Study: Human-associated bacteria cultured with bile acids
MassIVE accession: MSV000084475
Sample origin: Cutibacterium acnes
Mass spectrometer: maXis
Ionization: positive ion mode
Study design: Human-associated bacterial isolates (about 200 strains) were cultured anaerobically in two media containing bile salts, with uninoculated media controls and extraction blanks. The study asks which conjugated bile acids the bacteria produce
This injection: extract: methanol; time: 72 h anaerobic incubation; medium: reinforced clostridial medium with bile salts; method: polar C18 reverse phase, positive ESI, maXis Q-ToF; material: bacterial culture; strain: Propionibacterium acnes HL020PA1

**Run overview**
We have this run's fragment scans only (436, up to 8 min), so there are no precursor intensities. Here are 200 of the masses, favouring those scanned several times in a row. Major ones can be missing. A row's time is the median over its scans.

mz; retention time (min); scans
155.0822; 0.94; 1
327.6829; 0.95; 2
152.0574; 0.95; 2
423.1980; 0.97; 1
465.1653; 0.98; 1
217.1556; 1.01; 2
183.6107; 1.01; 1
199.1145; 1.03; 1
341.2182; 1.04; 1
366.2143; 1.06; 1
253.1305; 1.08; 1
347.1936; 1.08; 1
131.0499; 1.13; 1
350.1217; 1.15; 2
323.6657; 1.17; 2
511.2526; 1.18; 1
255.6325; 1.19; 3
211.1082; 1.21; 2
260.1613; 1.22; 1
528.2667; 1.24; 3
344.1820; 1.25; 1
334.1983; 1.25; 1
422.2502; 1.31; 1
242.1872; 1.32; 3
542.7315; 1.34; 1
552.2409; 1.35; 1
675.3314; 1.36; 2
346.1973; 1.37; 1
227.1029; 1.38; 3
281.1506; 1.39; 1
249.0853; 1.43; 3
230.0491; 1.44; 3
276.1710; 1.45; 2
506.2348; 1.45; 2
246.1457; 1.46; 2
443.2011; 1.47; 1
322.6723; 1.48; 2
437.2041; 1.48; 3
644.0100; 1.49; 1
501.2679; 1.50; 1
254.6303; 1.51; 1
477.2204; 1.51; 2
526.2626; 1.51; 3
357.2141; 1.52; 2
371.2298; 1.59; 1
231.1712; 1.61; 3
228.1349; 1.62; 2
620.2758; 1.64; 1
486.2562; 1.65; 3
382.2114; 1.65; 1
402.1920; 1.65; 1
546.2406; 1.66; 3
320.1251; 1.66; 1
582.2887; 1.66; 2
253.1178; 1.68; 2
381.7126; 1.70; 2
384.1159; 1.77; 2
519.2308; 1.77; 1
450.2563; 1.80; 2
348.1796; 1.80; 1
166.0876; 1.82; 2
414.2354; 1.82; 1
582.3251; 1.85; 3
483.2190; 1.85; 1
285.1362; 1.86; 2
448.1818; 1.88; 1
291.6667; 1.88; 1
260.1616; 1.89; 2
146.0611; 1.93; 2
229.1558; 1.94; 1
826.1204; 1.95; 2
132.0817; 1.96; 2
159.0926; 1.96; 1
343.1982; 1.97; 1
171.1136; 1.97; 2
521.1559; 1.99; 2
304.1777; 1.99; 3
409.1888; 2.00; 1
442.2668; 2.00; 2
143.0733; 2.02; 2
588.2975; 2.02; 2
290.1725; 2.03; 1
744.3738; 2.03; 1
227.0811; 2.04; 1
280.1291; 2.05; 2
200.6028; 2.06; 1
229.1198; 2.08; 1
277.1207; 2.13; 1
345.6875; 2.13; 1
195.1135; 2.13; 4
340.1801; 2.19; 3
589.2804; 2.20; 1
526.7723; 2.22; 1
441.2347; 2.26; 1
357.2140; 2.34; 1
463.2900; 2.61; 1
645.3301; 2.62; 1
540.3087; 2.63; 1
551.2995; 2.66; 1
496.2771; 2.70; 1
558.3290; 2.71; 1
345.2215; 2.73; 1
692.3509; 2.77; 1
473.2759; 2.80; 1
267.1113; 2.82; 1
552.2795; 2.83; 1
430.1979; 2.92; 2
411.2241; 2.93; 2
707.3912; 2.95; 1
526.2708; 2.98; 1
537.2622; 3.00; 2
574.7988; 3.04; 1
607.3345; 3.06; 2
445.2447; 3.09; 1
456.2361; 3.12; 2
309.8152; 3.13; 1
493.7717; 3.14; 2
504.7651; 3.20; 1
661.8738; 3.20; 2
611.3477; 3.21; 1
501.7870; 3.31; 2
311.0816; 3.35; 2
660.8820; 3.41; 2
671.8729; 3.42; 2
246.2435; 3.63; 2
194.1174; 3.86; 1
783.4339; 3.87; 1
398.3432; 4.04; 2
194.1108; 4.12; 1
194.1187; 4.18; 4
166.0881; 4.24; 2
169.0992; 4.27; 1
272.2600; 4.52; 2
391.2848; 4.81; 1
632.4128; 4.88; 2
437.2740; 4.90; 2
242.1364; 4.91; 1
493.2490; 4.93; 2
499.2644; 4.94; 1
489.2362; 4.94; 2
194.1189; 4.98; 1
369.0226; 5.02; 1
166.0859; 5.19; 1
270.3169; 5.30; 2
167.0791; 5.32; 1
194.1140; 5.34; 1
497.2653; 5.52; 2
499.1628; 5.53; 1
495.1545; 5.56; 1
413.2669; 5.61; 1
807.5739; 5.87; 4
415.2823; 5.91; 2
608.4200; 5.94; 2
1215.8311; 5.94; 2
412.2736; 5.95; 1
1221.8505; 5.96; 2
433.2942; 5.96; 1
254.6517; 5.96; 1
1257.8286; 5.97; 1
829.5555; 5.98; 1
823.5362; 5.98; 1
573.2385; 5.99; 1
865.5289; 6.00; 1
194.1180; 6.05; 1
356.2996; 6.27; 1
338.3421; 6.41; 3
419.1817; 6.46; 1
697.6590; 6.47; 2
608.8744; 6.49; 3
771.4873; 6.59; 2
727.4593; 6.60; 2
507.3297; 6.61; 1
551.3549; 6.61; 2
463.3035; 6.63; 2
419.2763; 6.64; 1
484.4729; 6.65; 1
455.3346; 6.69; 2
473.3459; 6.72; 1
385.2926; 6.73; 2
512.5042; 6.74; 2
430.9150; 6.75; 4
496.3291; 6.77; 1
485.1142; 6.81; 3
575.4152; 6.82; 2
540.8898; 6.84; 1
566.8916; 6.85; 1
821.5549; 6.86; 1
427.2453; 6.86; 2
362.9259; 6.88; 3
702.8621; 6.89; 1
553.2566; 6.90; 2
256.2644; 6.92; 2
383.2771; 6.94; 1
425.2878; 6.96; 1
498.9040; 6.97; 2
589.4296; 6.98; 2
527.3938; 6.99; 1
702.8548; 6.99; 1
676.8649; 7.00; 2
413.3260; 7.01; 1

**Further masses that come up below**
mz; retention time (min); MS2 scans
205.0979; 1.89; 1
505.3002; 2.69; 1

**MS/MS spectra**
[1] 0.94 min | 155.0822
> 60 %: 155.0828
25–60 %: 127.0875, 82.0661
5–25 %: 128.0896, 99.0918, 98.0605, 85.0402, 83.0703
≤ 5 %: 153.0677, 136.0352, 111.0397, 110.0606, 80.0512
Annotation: Likely Cyclo-prolylglycine, O=C1NCC(=O)N2CCCC12 or a close isomer (C7H10N2O2, [M+H]+).
Assigned peaks:
- m/z 82.0661 C5H8N+
- m/z 85.0402 C3H5N2O+
- m/z 98.0605 C5H8NO+
- m/z 99.0918 C5H11N2+
- m/z 127.0875 C6H11N2O+
- m/z 155.0828 C7H11N2O2+ (precursor)

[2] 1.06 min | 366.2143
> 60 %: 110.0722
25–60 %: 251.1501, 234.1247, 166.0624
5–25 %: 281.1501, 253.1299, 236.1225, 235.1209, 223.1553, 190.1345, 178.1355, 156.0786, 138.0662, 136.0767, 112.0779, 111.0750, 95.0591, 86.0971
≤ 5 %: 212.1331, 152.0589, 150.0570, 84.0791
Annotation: [M+H]+ of C17H27N5O4; a weak lead is CCC(C)C(N)C(=O)NC(Cc1cnc[nH]1)C(=O)N1CCCC1C(=O)O or something close to it.
Assigned peaks:
- m/z 86.0971 C5H12N+
- m/z 138.0662 C6H8N3O+
- m/z 166.0624 C9H10O3+•
- m/z 178.1355 C12H18O+•
- m/z 190.1345 C11H16N3+
- m/z 223.1553 C11H19N4O+
- m/z 235.1209 C13H17NO3+•
- m/z 251.1501 C12H19N4O2+
- m/z 253.1299 C11H17N4O3+
- m/z 281.1501 C14H21N2O4+

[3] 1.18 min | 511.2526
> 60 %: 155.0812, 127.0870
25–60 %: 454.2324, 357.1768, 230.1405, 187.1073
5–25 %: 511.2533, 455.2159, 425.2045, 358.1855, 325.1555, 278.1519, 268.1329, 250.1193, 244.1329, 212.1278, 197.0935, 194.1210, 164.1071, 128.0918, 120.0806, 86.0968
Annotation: [M+H]+ of C22H34N6O8; a weak lead is CC(NC(=O)C1CCCN1C(=O)CNC(=O)C1CC(O)CN1C(=O)C1CCCN1C(=O)CN)C(=O)O or something close to it.
Assigned peaks:
- m/z 86.0968 C5H12N+
- m/z 120.0806 C8H10N+
- m/z 127.0870 C6H11N2O+
- m/z 155.0812 C7H11N2O2+
- m/z 164.1071 C10H14NO+
- m/z 187.1073 C8H15N2O3+
- m/z 212.1278 C11H18NO3+
- m/z 230.1405 C12H16N5+
- m/z 244.1329 C15H18NO2+
- m/z 250.1193 C12H16N3O3+
- m/z 268.1329 C17H18NO2+
- m/z 325.1555 C19H21N2O3+
- m/z 357.1768 C15H25N4O6+
- m/z 455.2159 C20H31N4O8+
- m/z 511.2533 C22H35N6O8+ (precursor)

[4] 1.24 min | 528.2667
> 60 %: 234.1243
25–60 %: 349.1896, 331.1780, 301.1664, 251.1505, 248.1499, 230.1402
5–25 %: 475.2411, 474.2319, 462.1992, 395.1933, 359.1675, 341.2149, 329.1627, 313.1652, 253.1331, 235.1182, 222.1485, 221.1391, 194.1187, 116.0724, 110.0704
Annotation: Likely formula C23H37N5O9 ([M+H]+, ion C23H38N5O9+).
Assigned peaks:
- m/z 110.0704 C5H8N3+
- m/z 194.1187 C11H16NO2+
- m/z 222.1485 C13H20NO2+
- m/z 230.1402 C12H16N5+
- m/z 234.1243 C12H16N3O2+
- m/z 251.1505 C12H19N4O2+
- m/z 253.1331 C16H17N2O+
- m/z 301.1664 C16H21N4O2+
- m/z 313.1652 C16H25O6+
- m/z 329.1627 C19H23NO4+•
- m/z 359.1675 C15H25N3O7+•
- m/z 395.1933 C18H27N4O6+
- m/z 462.1992 C21H28N5O7+
- m/z 475.2411 C20H35N4O9+
Chance of each structure for C23H37N5O9 [M+H]+:
- CC(C)CC(NCC(=O)C(O)C(O)C(O)CO)C(=O)NC(Cc1cnc[nH]1)C(=O)N1CCCC1C(=O)O (in silico) 0.17
- CCC(C)C(NCC(=O)C(O)C(O)C(O)CO)C(=O)NC(Cc1cnc[nH]1)C(=O)N1CCCC1C(=O)O (in silico) 0.03
- not listed 0.80

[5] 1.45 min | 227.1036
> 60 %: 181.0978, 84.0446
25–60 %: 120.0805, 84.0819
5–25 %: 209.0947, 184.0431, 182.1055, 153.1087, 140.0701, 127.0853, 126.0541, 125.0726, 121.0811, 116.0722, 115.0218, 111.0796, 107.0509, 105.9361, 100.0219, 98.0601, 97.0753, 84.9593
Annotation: Likely formula C10H14N2O4 ([M+H]+, ion C10H15N2O4+). Likely class: Carboxylic acids and derivatives.
Assigned peaks:
- m/z 84.0446 C4H6NO+
- m/z 97.0753 C5H9N2+
- m/z 98.0601 C5H8NO+
- m/z 111.0796 C7H11O+
- m/z 120.0805 C8H10N+
- m/z 126.0541 C6H8NO2+
- m/z 140.0701 C7H10NO2+
- m/z 181.0978 C9H13N2O2+
- m/z 182.1055 C9H14N2O2+•
Chance of each structure for C10H14N2O4 [M+H]+:
- Cyclo(Pro-Glu), O=C(O)CCC1NC(=O)C2CCCN2C1=O 0.29
- PyroGlu-Pro, O=C1CCC(C(=O)N2CCCC2C(=O)O)N1 0.05
- not listed 0.66

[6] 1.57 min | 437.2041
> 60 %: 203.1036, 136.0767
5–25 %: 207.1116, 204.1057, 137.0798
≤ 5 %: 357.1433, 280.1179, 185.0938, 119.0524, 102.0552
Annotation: Likely formula C20H28N4O7 ([M+H]+, ion C20H29N4O7+).
Assigned peaks:
- m/z 136.0767 C8H10NO+
- m/z 203.1036 C8H15N2O4+
- m/z 207.1116 C11H15N2O2+
- m/z 280.1179 C14H18NO5+
- m/z 357.1433 C19H21N2O5+
Chance of each structure for C20H28N4O7 [M+H]+:
- CC(N)C(=O)NC(Cc1ccc(O)cc1)C(=O)N1CCCC1C(=O)NC(CO)C(=O)O (in silico) 0.21
- not listed 0.79

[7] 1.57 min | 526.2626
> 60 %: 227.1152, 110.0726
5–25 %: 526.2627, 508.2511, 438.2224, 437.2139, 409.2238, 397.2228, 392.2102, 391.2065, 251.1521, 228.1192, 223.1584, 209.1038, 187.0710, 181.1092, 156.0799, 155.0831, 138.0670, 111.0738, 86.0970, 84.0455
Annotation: Likely formula C22H35N7O8 ([M+H]+, ion C22H36N7O8+). Likely class: Polypeptides.
Assigned peaks:
- m/z 86.0970 C5H12N+
- m/z 138.0670 C6H8N3O+
- m/z 156.0799 C11H10N+
- m/z 181.1092 C8H13N4O+
- m/z 187.0710 C7H11N2O4+
- m/z 209.1038 C9H13N4O2+
- m/z 409.2238 C21H27N7O2+•
- m/z 437.2139 C19H29N6O6+
- m/z 508.2511 C22H34N7O7+
- m/z 526.2627 C22H36N7O8+ (precursor)
Chance of each structure for C22H35N7O8 [M+H]+:
- CCC(C)C(NC(=O)CNC(=O)C(N)CCC(=O)O)C(=O)NC(Cc1cnc[nH]1)C(=O)NC(C)C(=O)O (in silico) 0.14
- CC(C)CC(NC(=O)CNC(=O)C(N)CCC(=O)O)C(=O)NC(Cc1cnc[nH]1)C(=O)NC(C)C(=O)O 0.08
- not listed 0.78

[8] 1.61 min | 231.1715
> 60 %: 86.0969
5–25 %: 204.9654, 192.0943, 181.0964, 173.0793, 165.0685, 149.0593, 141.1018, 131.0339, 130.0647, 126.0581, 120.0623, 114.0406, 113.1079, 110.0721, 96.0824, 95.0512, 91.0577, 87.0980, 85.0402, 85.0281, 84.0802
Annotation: Likely formula C11H22N2O3 ([M+H]+, ion C11H23N2O3+). Likely class: Carboxylic acids and derivatives. This scan alone may not settle the call.
Assigned peaks:
- m/z 84.0802 C5H10N+
- m/z 85.0281 C4H5O2+
- m/z 85.0402 C3H5N2O+
- m/z 86.0969 C5H12N+
- m/z 113.1079 C6H13N2+
- m/z 141.1018 C7H13N2O+

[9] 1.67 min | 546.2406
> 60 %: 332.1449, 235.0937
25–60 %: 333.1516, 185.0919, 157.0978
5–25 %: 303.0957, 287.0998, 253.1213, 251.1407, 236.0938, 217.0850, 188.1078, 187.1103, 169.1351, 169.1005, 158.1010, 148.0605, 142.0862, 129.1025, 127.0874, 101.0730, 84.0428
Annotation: Likely formula C22H35N5O11 ([M+H]+, ion C22H36N5O11+). Likely class: Polypeptides.
Assigned peaks:
- m/z 127.0874 C6H11N2O+
- m/z 129.1025 C6H13N2O+
- m/z 142.0862 C7H12NO2+
- m/z 148.0605 C5H10NO4+
- m/z 157.0978 C7H13N2O2+
- m/z 169.1005 C13H13+
- m/z 185.0919 C8H13N2O3+
- m/z 187.1103 C11H13N3+•
- m/z 188.1078 C12H14NO+
- m/z 217.0850 C13H13O3+
- m/z 235.0937 C8H15N2O6+
- m/z 236.0938 C13H10N5+
- m/z 253.1213 C17H17O2+
- m/z 332.1449 C13H22N3O7+
- m/z 333.1516 C10H25N2O10+
Chance of each structure for C22H35N5O11 [M+H]+:
- CC(C)C(NC(=O)C(N)CC(=O)O)C(=O)N1CCCC1C(=O)NC(CO)C(=O)NC(CCC(=O)O)C(=O)O (in silico) 0.22
- not listed 0.78

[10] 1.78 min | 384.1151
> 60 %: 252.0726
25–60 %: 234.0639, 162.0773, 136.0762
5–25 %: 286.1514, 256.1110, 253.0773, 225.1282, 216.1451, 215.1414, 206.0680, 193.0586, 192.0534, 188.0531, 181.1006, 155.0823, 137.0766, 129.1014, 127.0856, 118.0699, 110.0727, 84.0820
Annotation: [M+H]+ of C14H17N5O8, probably S-N6-succinyladenosine, O=C(O)CC(Nc1ncnc2c1ncn2C1OC(CO)C(O)C1O)C(=O)O.
Assigned peaks:
- m/z 129.1014 C6H13N2O+
- m/z 136.0762 C8H10NO+
- m/z 155.0823 C7H11N2O2+
- m/z 162.0773 C7H8N5+
- m/z 192.0534 C9H8N2O3+•
- m/z 206.0680 C8H8N5O2+
- m/z 234.0639 C11H10N2O4+•
- m/z 252.0726 C9H10N5O4+ (piece *n1cnc2c(NC(CC(=O)O)C(=O)O)ncnc21)
Chance of each structure for C14H17N5O8 [M+H]+:
- S-N6-succinyladenosine, O=C(O)CC(Nc1ncnc2c1ncn2C1OC(CO)C(O)C1O)C(=O)O 0.79
- not listed 0.21

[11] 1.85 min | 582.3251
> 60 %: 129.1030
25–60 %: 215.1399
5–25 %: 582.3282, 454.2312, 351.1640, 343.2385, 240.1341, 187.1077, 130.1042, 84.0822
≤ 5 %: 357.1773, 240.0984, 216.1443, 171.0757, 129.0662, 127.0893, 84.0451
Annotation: Likely formula C26H43N7O8 ([M+H]+, ion C26H44N7O8+). Likely class: Polypeptides.
Assigned peaks:
- m/z 129.0662 C5H9N2O2+
- m/z 129.1030 C6H13N2O+
- m/z 187.1077 C8H15N2O3+
- m/z 215.1399 C10H19N2O3+
- m/z 240.1341 C11H18N3O3+
- m/z 343.2385 C21H31N2O2+
- m/z 582.3282 C26H44N7O8+ (precursor)

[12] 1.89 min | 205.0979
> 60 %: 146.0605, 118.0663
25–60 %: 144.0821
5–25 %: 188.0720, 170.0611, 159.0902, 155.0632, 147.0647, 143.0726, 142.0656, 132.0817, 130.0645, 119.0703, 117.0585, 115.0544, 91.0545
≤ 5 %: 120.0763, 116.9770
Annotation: Tryptophan, C11H12N2O2, [M+H]+, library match (level 2). SMILES NC(Cc1c[nH]c2ccccc12)C(=O)O. Class: Organoheterocyclic compounds > Indoles and derivatives.
Assigned peaks:
- m/z 91.0545 C7H7+
- m/z 115.0544 C9H7+
- m/z 130.0645 C9H8N+ indolylmethyl (quinolinium)
- m/z 132.0817 C9H10N+ (piece *Cc1c[nH]c2ccccc12)
- m/z 142.0656 C10H8N+
- m/z 143.0726 C10H9N+•
- m/z 146.0605 C9H8NO+

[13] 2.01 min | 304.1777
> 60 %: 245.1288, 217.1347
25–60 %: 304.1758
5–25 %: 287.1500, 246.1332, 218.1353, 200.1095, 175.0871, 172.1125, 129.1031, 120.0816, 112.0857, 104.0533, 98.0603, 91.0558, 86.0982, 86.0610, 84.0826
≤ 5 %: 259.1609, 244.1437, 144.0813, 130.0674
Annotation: Likely N=C(N)NCCCC1NC(=O)C(Cc2ccccc2)NC1=O or a close isomer (C15H21N5O2, [M+H]+). Likely class: Carboxylic acids and derivatives.
Assigned peaks:
- m/z 86.0610 C4H8NO+
- m/z 98.0603 C5H8NO+
- m/z 120.0816 C8H10N+
- m/z 129.1031 C6H13N2O+
- m/z 144.0813 C10H10N+
- m/z 172.1125 C12H14N+
- m/z 175.0871 C10H11N2O+
- m/z 217.1347 C13H17N2O+
- m/z 244.1437 C14H18N3O+
- m/z 245.1288 C14H17N2O2+
- m/z 287.1500 C15H19N4O2+
- m/z 304.1758 C15H22N5O2+ (precursor)

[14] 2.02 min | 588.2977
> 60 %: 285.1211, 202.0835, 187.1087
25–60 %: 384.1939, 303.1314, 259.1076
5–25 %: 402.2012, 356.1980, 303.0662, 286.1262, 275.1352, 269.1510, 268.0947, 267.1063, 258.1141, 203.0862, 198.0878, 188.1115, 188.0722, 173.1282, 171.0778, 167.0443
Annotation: Likely formula C24H41N7O10 ([M+H]+, ion C24H42N7O10+). Likely class: Carboxylic acids and derivatives.
Assigned peaks:
- m/z 167.0443 C7H7N2O3+
- m/z 173.1282 C8H17N2O2+
- m/z 187.1087 C8H15N2O3+
- m/z 198.0878 C8H12N3O3+
- m/z 202.0835 C8H8N7+
- m/z 259.1076 C14H15N2O3+
- m/z 268.0947 C12H10N7O+
- m/z 275.1352 C10H19N4O5+
- m/z 402.2012 C21H28N3O5+

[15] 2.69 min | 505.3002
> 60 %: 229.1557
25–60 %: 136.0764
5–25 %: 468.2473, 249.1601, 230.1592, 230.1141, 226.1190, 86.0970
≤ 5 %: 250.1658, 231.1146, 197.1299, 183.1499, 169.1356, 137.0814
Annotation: [M+H]+ of C26H40N4O6; a weak lead is CCC(C)C(NC(=O)C1CCCN1C(=O)C(NC(=O)C(N)Cc1ccc(O)cc1)C(C)CC)C(=O)O or something close to it.
Assigned peaks:
- m/z 86.0970 C5H12N+
- m/z 136.0764 C8H10NO+
- m/z 183.1499 C10H19N2O+
- m/z 226.1190 C10H16N3O3+
- m/z 229.1557 C11H21N2O3+
- m/z 230.1141 C9H16N3O4+
- m/z 249.1601 C14H21N2O2+
Chance of each structure for C26H40N4O6 [M+H]+:
- CCC(C)C(NC(=O)C1CCCN1C(=O)C(NC(=O)C(N)Cc1ccc(O)cc1)C(C)CC)C(=O)O 0.38
- CCC(C)C(NC(=O)C1CCCN1C(=O)C(CC(C)C)NC(=O)C(N)Cc1ccc(O)cc1)C(=O)O (in silico) 0.03
- CCC(C)C(NC(=O)C(N)Cc1ccc(O)cc1)C(=O)N1CCCC1C(=O)NC(CC(C)C)C(=O)O (in silico) 0.03
- not listed 0.56

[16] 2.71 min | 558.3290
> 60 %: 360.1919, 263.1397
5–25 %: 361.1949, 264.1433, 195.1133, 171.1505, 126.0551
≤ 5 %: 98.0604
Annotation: Likely CC(C)C(N)C(=O)NC(C(=O)N1CCCC1C(=O)N1CCCC1C(=O)NC(Cc1ccccc1)C(=O)O)C(C)C or a close isomer (C29H43N5O6, [M+H]+).
Assigned peaks:
- m/z 126.0551 C6H8NO2+
- m/z 195.1133 C10H15N2O2+
- m/z 263.1397 C14H19N2O3+
- m/z 360.1919 C19H26N3O4+

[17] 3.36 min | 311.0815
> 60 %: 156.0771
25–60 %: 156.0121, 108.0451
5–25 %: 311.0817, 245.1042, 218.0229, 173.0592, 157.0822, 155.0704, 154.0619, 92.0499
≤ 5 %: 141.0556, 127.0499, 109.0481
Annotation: [M+H]+ of C12H14N4O4S, probably Sulfadimethoxine, COc1cc(NS(=O)(=O)c2ccc(N)cc2)nc(OC)n1. Likely class: Benzene and substituted derivatives.
Assigned peaks:
- m/z 92.0499 C6H6N+ (piece *c1ccc(N)cc1)
- m/z 108.0451 C6H6NO+
- m/z 127.0499 C5H7N2O2+
- m/z 154.0619 C6H8N3O2+ (piece *Nc1cc(OC)nc(OC)n1)
- m/z 155.0704 C8H11O3+
- m/z 156.0121 C6H6NO2S+ (piece *S(=O)(=O)c1ccc(N)cc1)
- m/z 156.0771 C6H10N3O2+ (piece *Nc1cc(OC)nc(OC)n1)
- m/z 218.0229 C6H8N3O4S+ (piece *S(=O)(=O)Nc1cc(OC)nc(OC)n1)
- m/z 245.1042 C12H13N4O2+
- m/z 311.0817 C12H15N4O4S+ (precursor)
Chance of each structure for C12H14N4O4S [M+H]+:
- Sulfadimethoxine, COc1cc(NS(=O)(=O)c2ccc(N)cc2)nc(OC)n1 0.79
- sulphamoprine, COc1cc(OC)nc(NS(=O)(=O)c2ccc(N)cc2)n1 0.09
- Sulfadoxine, COc1ncnc(NS(=O)(=O)c2ccc(N)cc2)c1OC 0.05
- not listed 0.07

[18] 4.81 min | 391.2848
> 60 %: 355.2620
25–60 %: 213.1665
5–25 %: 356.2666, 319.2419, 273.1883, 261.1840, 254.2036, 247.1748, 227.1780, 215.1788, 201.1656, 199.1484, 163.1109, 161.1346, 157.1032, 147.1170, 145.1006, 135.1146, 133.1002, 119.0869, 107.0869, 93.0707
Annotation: [M+H-H2O]+ of cholic acid (C24H40O5); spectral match. CC(CCC(=O)O)C1CCC2C3C(O)CC4CC(O)CCC4(C)C3CC(O)C12C The isomer Cygnocholic acid (CC(CCC(=O)O)C1CC(O)C2C3C(O)CC4CC(O)CCC4(C)C3CCC12C) fits about as well. (Lipids and lipid-like molecules > Steroids and steroid derivatives).
Assigned peaks:
- m/z 133.1002 C10H13+
- m/z 145.1006 C11H13+
- m/z 147.1170 C11H15+
- m/z 199.1484 C15H19+
- m/z 215.1788 C16H23+
- m/z 227.1780 C17H23+
- m/z 261.1840 C17H25O2+
- m/z 319.2419 C24H31+
- m/z 355.2620 C24H35O2+

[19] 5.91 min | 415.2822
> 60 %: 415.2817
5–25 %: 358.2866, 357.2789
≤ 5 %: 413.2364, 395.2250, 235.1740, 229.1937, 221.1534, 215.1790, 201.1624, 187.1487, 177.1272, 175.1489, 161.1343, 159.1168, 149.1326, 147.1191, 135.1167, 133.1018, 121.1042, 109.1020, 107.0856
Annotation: [M+Na]+ of C24H40O4: ChenoDeoxyCholic acid, CC(CCC(=O)O)C1CCC2C3C(O)CC4CC(O)CCC4(C)C3CCC12C, or an isomer much like it.
Assigned peaks:
- m/z 107.0856 C8H11+
- m/z 109.1020 C8H13+
- m/z 133.1018 C10H13+
- m/z 135.1167 C10H15+
- m/z 149.1326 C11H17+
- m/z 159.1168 C12H15+
- m/z 175.1489 C13H19+
- m/z 177.1272 C12H17O+
- m/z 187.1487 C14H19+
- m/z 215.1790 C16H23+
- m/z 221.1534 C14H21O2+
- m/z 357.2789 C24H37O2+
- m/z 358.2866 C24H38O2+•
- m/z 415.2817 C24H40NaO4+ (precursor)

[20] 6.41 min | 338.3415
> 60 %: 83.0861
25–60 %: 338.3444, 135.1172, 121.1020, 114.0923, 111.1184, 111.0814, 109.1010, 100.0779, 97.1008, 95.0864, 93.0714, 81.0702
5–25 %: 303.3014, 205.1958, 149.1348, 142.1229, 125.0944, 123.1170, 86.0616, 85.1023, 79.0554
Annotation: Likely formula C22H43NO ([M+H]+, ion C22H44NO+). Likely class: Fatty Acyls.
Assigned peaks:
- m/z 81.0702 C6H9+
- m/z 83.0861 C6H11+
- m/z 95.0864 C7H11+
- m/z 97.1008 C7H13+
- m/z 109.1010 C8H13+
- m/z 111.0814 C7H11O+
- m/z 121.1020 C9H13+
- m/z 123.1170 C9H15+
- m/z 135.1172 C10H15+
- m/z 142.1229 C8H16NO+
- m/z 338.3444 C22H44NO+ (precursor)

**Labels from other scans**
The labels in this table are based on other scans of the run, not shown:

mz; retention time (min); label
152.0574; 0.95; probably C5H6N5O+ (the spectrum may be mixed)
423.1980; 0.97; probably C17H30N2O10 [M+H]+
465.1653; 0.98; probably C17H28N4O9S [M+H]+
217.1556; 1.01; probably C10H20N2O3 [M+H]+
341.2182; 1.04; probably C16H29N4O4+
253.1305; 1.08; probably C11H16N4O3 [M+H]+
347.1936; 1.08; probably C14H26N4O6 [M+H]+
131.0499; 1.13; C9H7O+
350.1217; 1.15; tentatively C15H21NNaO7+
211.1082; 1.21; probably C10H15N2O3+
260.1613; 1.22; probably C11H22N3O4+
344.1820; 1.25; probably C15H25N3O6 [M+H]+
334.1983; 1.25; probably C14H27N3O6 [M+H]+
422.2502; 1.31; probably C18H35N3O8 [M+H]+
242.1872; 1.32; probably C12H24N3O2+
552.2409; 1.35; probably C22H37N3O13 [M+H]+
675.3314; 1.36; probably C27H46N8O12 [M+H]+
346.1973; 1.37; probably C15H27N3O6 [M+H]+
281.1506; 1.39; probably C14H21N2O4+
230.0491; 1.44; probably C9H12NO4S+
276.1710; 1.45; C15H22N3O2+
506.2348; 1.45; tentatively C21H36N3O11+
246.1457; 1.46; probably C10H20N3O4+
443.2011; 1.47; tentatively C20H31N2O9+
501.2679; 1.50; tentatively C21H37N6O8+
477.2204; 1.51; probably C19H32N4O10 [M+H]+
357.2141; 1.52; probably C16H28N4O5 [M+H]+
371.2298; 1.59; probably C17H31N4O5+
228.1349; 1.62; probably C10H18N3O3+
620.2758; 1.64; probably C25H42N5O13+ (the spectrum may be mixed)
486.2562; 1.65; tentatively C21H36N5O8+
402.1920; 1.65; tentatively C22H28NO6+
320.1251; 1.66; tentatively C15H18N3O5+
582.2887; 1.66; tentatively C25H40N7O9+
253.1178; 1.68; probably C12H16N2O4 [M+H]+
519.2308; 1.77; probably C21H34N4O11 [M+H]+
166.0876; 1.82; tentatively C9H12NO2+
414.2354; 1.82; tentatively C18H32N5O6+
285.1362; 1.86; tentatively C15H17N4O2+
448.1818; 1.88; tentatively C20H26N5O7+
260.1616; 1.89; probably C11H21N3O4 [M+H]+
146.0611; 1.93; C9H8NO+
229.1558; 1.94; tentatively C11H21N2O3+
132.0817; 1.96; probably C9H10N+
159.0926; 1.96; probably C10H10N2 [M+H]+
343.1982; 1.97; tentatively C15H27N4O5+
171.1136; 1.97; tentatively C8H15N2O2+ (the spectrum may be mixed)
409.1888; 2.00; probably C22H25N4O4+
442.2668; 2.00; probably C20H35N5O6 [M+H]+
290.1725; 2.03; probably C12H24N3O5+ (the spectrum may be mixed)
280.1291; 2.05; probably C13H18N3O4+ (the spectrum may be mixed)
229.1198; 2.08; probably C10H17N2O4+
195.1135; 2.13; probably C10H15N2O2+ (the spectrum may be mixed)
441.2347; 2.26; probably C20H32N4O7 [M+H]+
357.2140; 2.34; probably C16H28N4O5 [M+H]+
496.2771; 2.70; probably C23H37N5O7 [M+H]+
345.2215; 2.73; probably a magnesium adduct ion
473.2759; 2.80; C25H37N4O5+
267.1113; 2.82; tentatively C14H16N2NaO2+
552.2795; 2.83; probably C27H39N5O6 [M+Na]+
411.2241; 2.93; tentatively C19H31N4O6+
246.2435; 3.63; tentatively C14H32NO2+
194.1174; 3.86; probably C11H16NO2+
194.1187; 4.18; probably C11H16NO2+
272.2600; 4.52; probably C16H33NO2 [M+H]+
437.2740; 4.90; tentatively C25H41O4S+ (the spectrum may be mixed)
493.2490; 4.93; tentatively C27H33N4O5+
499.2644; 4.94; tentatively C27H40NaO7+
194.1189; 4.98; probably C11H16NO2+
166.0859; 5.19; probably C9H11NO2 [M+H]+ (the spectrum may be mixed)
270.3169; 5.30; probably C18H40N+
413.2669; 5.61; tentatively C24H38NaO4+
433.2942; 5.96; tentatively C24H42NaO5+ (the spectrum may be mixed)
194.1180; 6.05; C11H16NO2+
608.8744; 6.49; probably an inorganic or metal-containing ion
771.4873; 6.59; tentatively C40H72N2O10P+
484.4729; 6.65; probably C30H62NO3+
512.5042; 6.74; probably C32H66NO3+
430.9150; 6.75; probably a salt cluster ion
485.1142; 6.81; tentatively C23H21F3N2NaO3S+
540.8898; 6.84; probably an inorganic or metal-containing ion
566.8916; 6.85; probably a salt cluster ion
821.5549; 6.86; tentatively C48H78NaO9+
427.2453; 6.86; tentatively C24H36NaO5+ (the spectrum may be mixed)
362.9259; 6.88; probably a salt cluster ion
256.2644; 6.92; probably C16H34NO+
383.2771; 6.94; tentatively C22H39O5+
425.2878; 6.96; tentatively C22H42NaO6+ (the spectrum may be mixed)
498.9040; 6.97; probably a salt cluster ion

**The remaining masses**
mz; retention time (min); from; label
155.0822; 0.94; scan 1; likely Cyclo-prolylglycine or an isomer, C7H10N2O2 [M+H]+
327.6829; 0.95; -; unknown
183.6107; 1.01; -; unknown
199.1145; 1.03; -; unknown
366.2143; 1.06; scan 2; tentatively CCC(C)C(N)C(=O)NC(Cc1cnc[nH]1)C(=O)N1CCCC1C(=O)O or an isomer, C17H27N5O4 [M+H]+
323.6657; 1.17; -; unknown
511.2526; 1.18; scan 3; tentatively CC(NC(=O)C1CCCN1C(=O)CNC(=O)C1CC(O)CN1C(=O)C1CCCN1C(=O)CN)C(=O)O or an isomer, C22H34N6O8 [M+H]+
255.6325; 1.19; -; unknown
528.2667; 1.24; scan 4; probably C23H37N5O9 [M+H]+
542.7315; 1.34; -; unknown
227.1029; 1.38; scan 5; probably C10H14N2O4 [M+H]+
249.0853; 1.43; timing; probably [M+Na]+ of the molecule that gives 227.1029 (C10H14N2O4)
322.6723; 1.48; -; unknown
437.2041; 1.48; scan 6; probably C20H28N4O7 [M+H]+
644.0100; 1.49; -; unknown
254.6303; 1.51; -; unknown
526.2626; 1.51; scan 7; probably C22H35N7O8 [M+H]+
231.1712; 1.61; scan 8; probably C11H22N2O3 [M+H]+
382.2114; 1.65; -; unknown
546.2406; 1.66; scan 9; probably C22H35N5O11 [M+H]+
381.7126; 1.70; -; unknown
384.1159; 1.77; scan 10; likely S-N6-succinyladenosine, C14H17N5O8 [M+H]+
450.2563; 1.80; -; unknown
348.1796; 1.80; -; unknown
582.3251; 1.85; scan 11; probably C26H43N7O8 [M+H]+
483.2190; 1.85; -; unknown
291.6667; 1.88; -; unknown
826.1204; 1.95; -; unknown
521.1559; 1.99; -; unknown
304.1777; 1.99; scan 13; likely N=C(N)NCCCC1NC(=O)C(Cc2ccccc2)NC1=O or an isomer, C15H21N5O2 [M+H]+
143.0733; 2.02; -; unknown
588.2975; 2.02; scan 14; probably C24H41N7O10 [M+H]+
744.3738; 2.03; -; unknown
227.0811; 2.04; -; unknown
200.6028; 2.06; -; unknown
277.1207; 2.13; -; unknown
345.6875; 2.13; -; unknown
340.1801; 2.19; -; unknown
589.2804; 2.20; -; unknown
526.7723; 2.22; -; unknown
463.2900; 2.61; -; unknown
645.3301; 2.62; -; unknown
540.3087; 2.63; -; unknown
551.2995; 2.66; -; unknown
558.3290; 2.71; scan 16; likely CC(C)C(N)C(=O)NC(C(=O)N1CCCC1C(=O)N1CCCC1C(=O)NC(Cc1ccccc1)C(=O)O)C(C)C or an isomer, C29H43N5O6 [M+H]+
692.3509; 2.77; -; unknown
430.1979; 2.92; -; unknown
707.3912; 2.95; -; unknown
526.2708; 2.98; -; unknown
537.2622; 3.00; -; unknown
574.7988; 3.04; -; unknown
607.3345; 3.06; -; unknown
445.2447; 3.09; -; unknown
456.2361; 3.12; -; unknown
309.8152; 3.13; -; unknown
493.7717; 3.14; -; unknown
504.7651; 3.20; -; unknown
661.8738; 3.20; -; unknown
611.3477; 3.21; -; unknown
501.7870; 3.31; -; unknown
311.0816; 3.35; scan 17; likely Sulfadimethoxine, C12H14N4O4S [M+H]+, often an added standard
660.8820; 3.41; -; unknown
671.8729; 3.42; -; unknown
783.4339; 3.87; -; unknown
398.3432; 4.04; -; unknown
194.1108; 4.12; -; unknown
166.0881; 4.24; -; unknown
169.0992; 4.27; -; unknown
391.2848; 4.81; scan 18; putatively cholic acid or an isomer, C24H40O5 [M+H-H2O]+
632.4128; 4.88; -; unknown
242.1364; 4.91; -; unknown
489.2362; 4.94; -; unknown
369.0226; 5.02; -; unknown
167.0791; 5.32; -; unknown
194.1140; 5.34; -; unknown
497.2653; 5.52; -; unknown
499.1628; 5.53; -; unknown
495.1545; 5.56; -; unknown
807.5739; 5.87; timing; probably [2M+Na]+ of the molecule that gives 415.2823 (ChenoDeoxyCholic acid or an isomer)
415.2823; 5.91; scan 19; ChenoDeoxyCholic acid or an isomer, C24H40O4 [M+Na]+
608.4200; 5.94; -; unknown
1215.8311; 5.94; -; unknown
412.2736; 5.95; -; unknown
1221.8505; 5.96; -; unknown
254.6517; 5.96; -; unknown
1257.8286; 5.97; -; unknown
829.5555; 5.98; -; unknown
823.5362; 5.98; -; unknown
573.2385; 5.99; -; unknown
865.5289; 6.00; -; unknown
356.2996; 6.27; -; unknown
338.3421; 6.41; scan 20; probably C22H43NO [M+H]+
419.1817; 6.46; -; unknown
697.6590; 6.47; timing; probably [2M+Na]+ of the molecule that gives 338.3421 (C22H43NO)
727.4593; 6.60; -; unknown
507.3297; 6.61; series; likely an ethoxylated polymer, one of a series with steps of C2H4O
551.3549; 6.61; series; likely an ethoxylated polymer, one of a series with steps of C2H4O
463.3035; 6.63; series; likely an ethoxylated polymer, one of a series with steps of C2H4O
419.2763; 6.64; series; likely an ethoxylated polymer, one of a series with steps of C2H4O
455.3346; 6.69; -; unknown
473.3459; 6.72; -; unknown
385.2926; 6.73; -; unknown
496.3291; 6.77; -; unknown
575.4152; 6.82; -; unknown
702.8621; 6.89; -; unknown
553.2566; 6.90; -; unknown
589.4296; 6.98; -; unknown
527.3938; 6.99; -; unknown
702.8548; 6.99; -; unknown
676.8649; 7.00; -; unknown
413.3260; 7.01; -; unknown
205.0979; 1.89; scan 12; putatively Tryptophan, C11H12N2O2 [M+H]+
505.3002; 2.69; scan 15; tentatively CCC(C)C(NC(=O)C1CCCN1C(=O)C(NC(=O)C(N)Cc1ccc(O)cc1)C(C)CC)C(=O)O or an isomer, C26H40N4O6 [M+H]+

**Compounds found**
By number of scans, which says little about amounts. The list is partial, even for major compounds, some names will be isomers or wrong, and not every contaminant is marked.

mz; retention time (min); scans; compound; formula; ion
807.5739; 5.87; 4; ChenoDeoxyCholic acid or an isomer; C24H40O4; probably [2M+Na]+
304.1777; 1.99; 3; likely N=C(N)NCCCC1NC(=O)C(Cc2ccccc2)NC1=O or an isomer; C15H21N5O2; [M+H]+
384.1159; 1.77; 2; likely S-N6-succinyladenosine; C14H17N5O8; [M+H]+
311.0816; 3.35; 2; likely Sulfadimethoxine, often an added standard; C12H14N4O4S; [M+H]+
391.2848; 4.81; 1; putatively cholic acid or an isomer; C24H40O5; [M+H-H2O]+
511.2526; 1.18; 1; tentatively CC(NC(=O)C1CCCN1C(=O)CNC(=O)C1CC(O)CN1C(=O)C1CCCN1C(=O)CN)C(=O)O or an isomer; C22H34N6O8; [M+H]+
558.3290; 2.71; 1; likely CC(C)C(N)C(=O)NC(C(=O)N1CCCC1C(=O)N1CCCC1C(=O)NC(Cc1ccccc1)C(=O)O)C(C)C or an isomer; C29H43N5O6; [M+H]+
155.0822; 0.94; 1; likely Cyclo-prolylglycine or an isomer; C7H10N2O2; [M+H]+
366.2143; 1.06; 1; tentatively CCC(C)C(N)C(=O)NC(Cc1cnc[nH]1)C(=O)N1CCCC1C(=O)O or an isomer; C17H27N5O4; [M+H]+
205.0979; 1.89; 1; putatively Tryptophan; C11H12N2O2; [M+H]+
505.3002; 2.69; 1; tentatively CCC(C)C(NC(=O)C1CCCN1C(=O)C(NC(=O)C(N)Cc1ccc(O)cc1)C(C)CC)C(=O)O or an isomer; C26H40N4O6; [M+H]+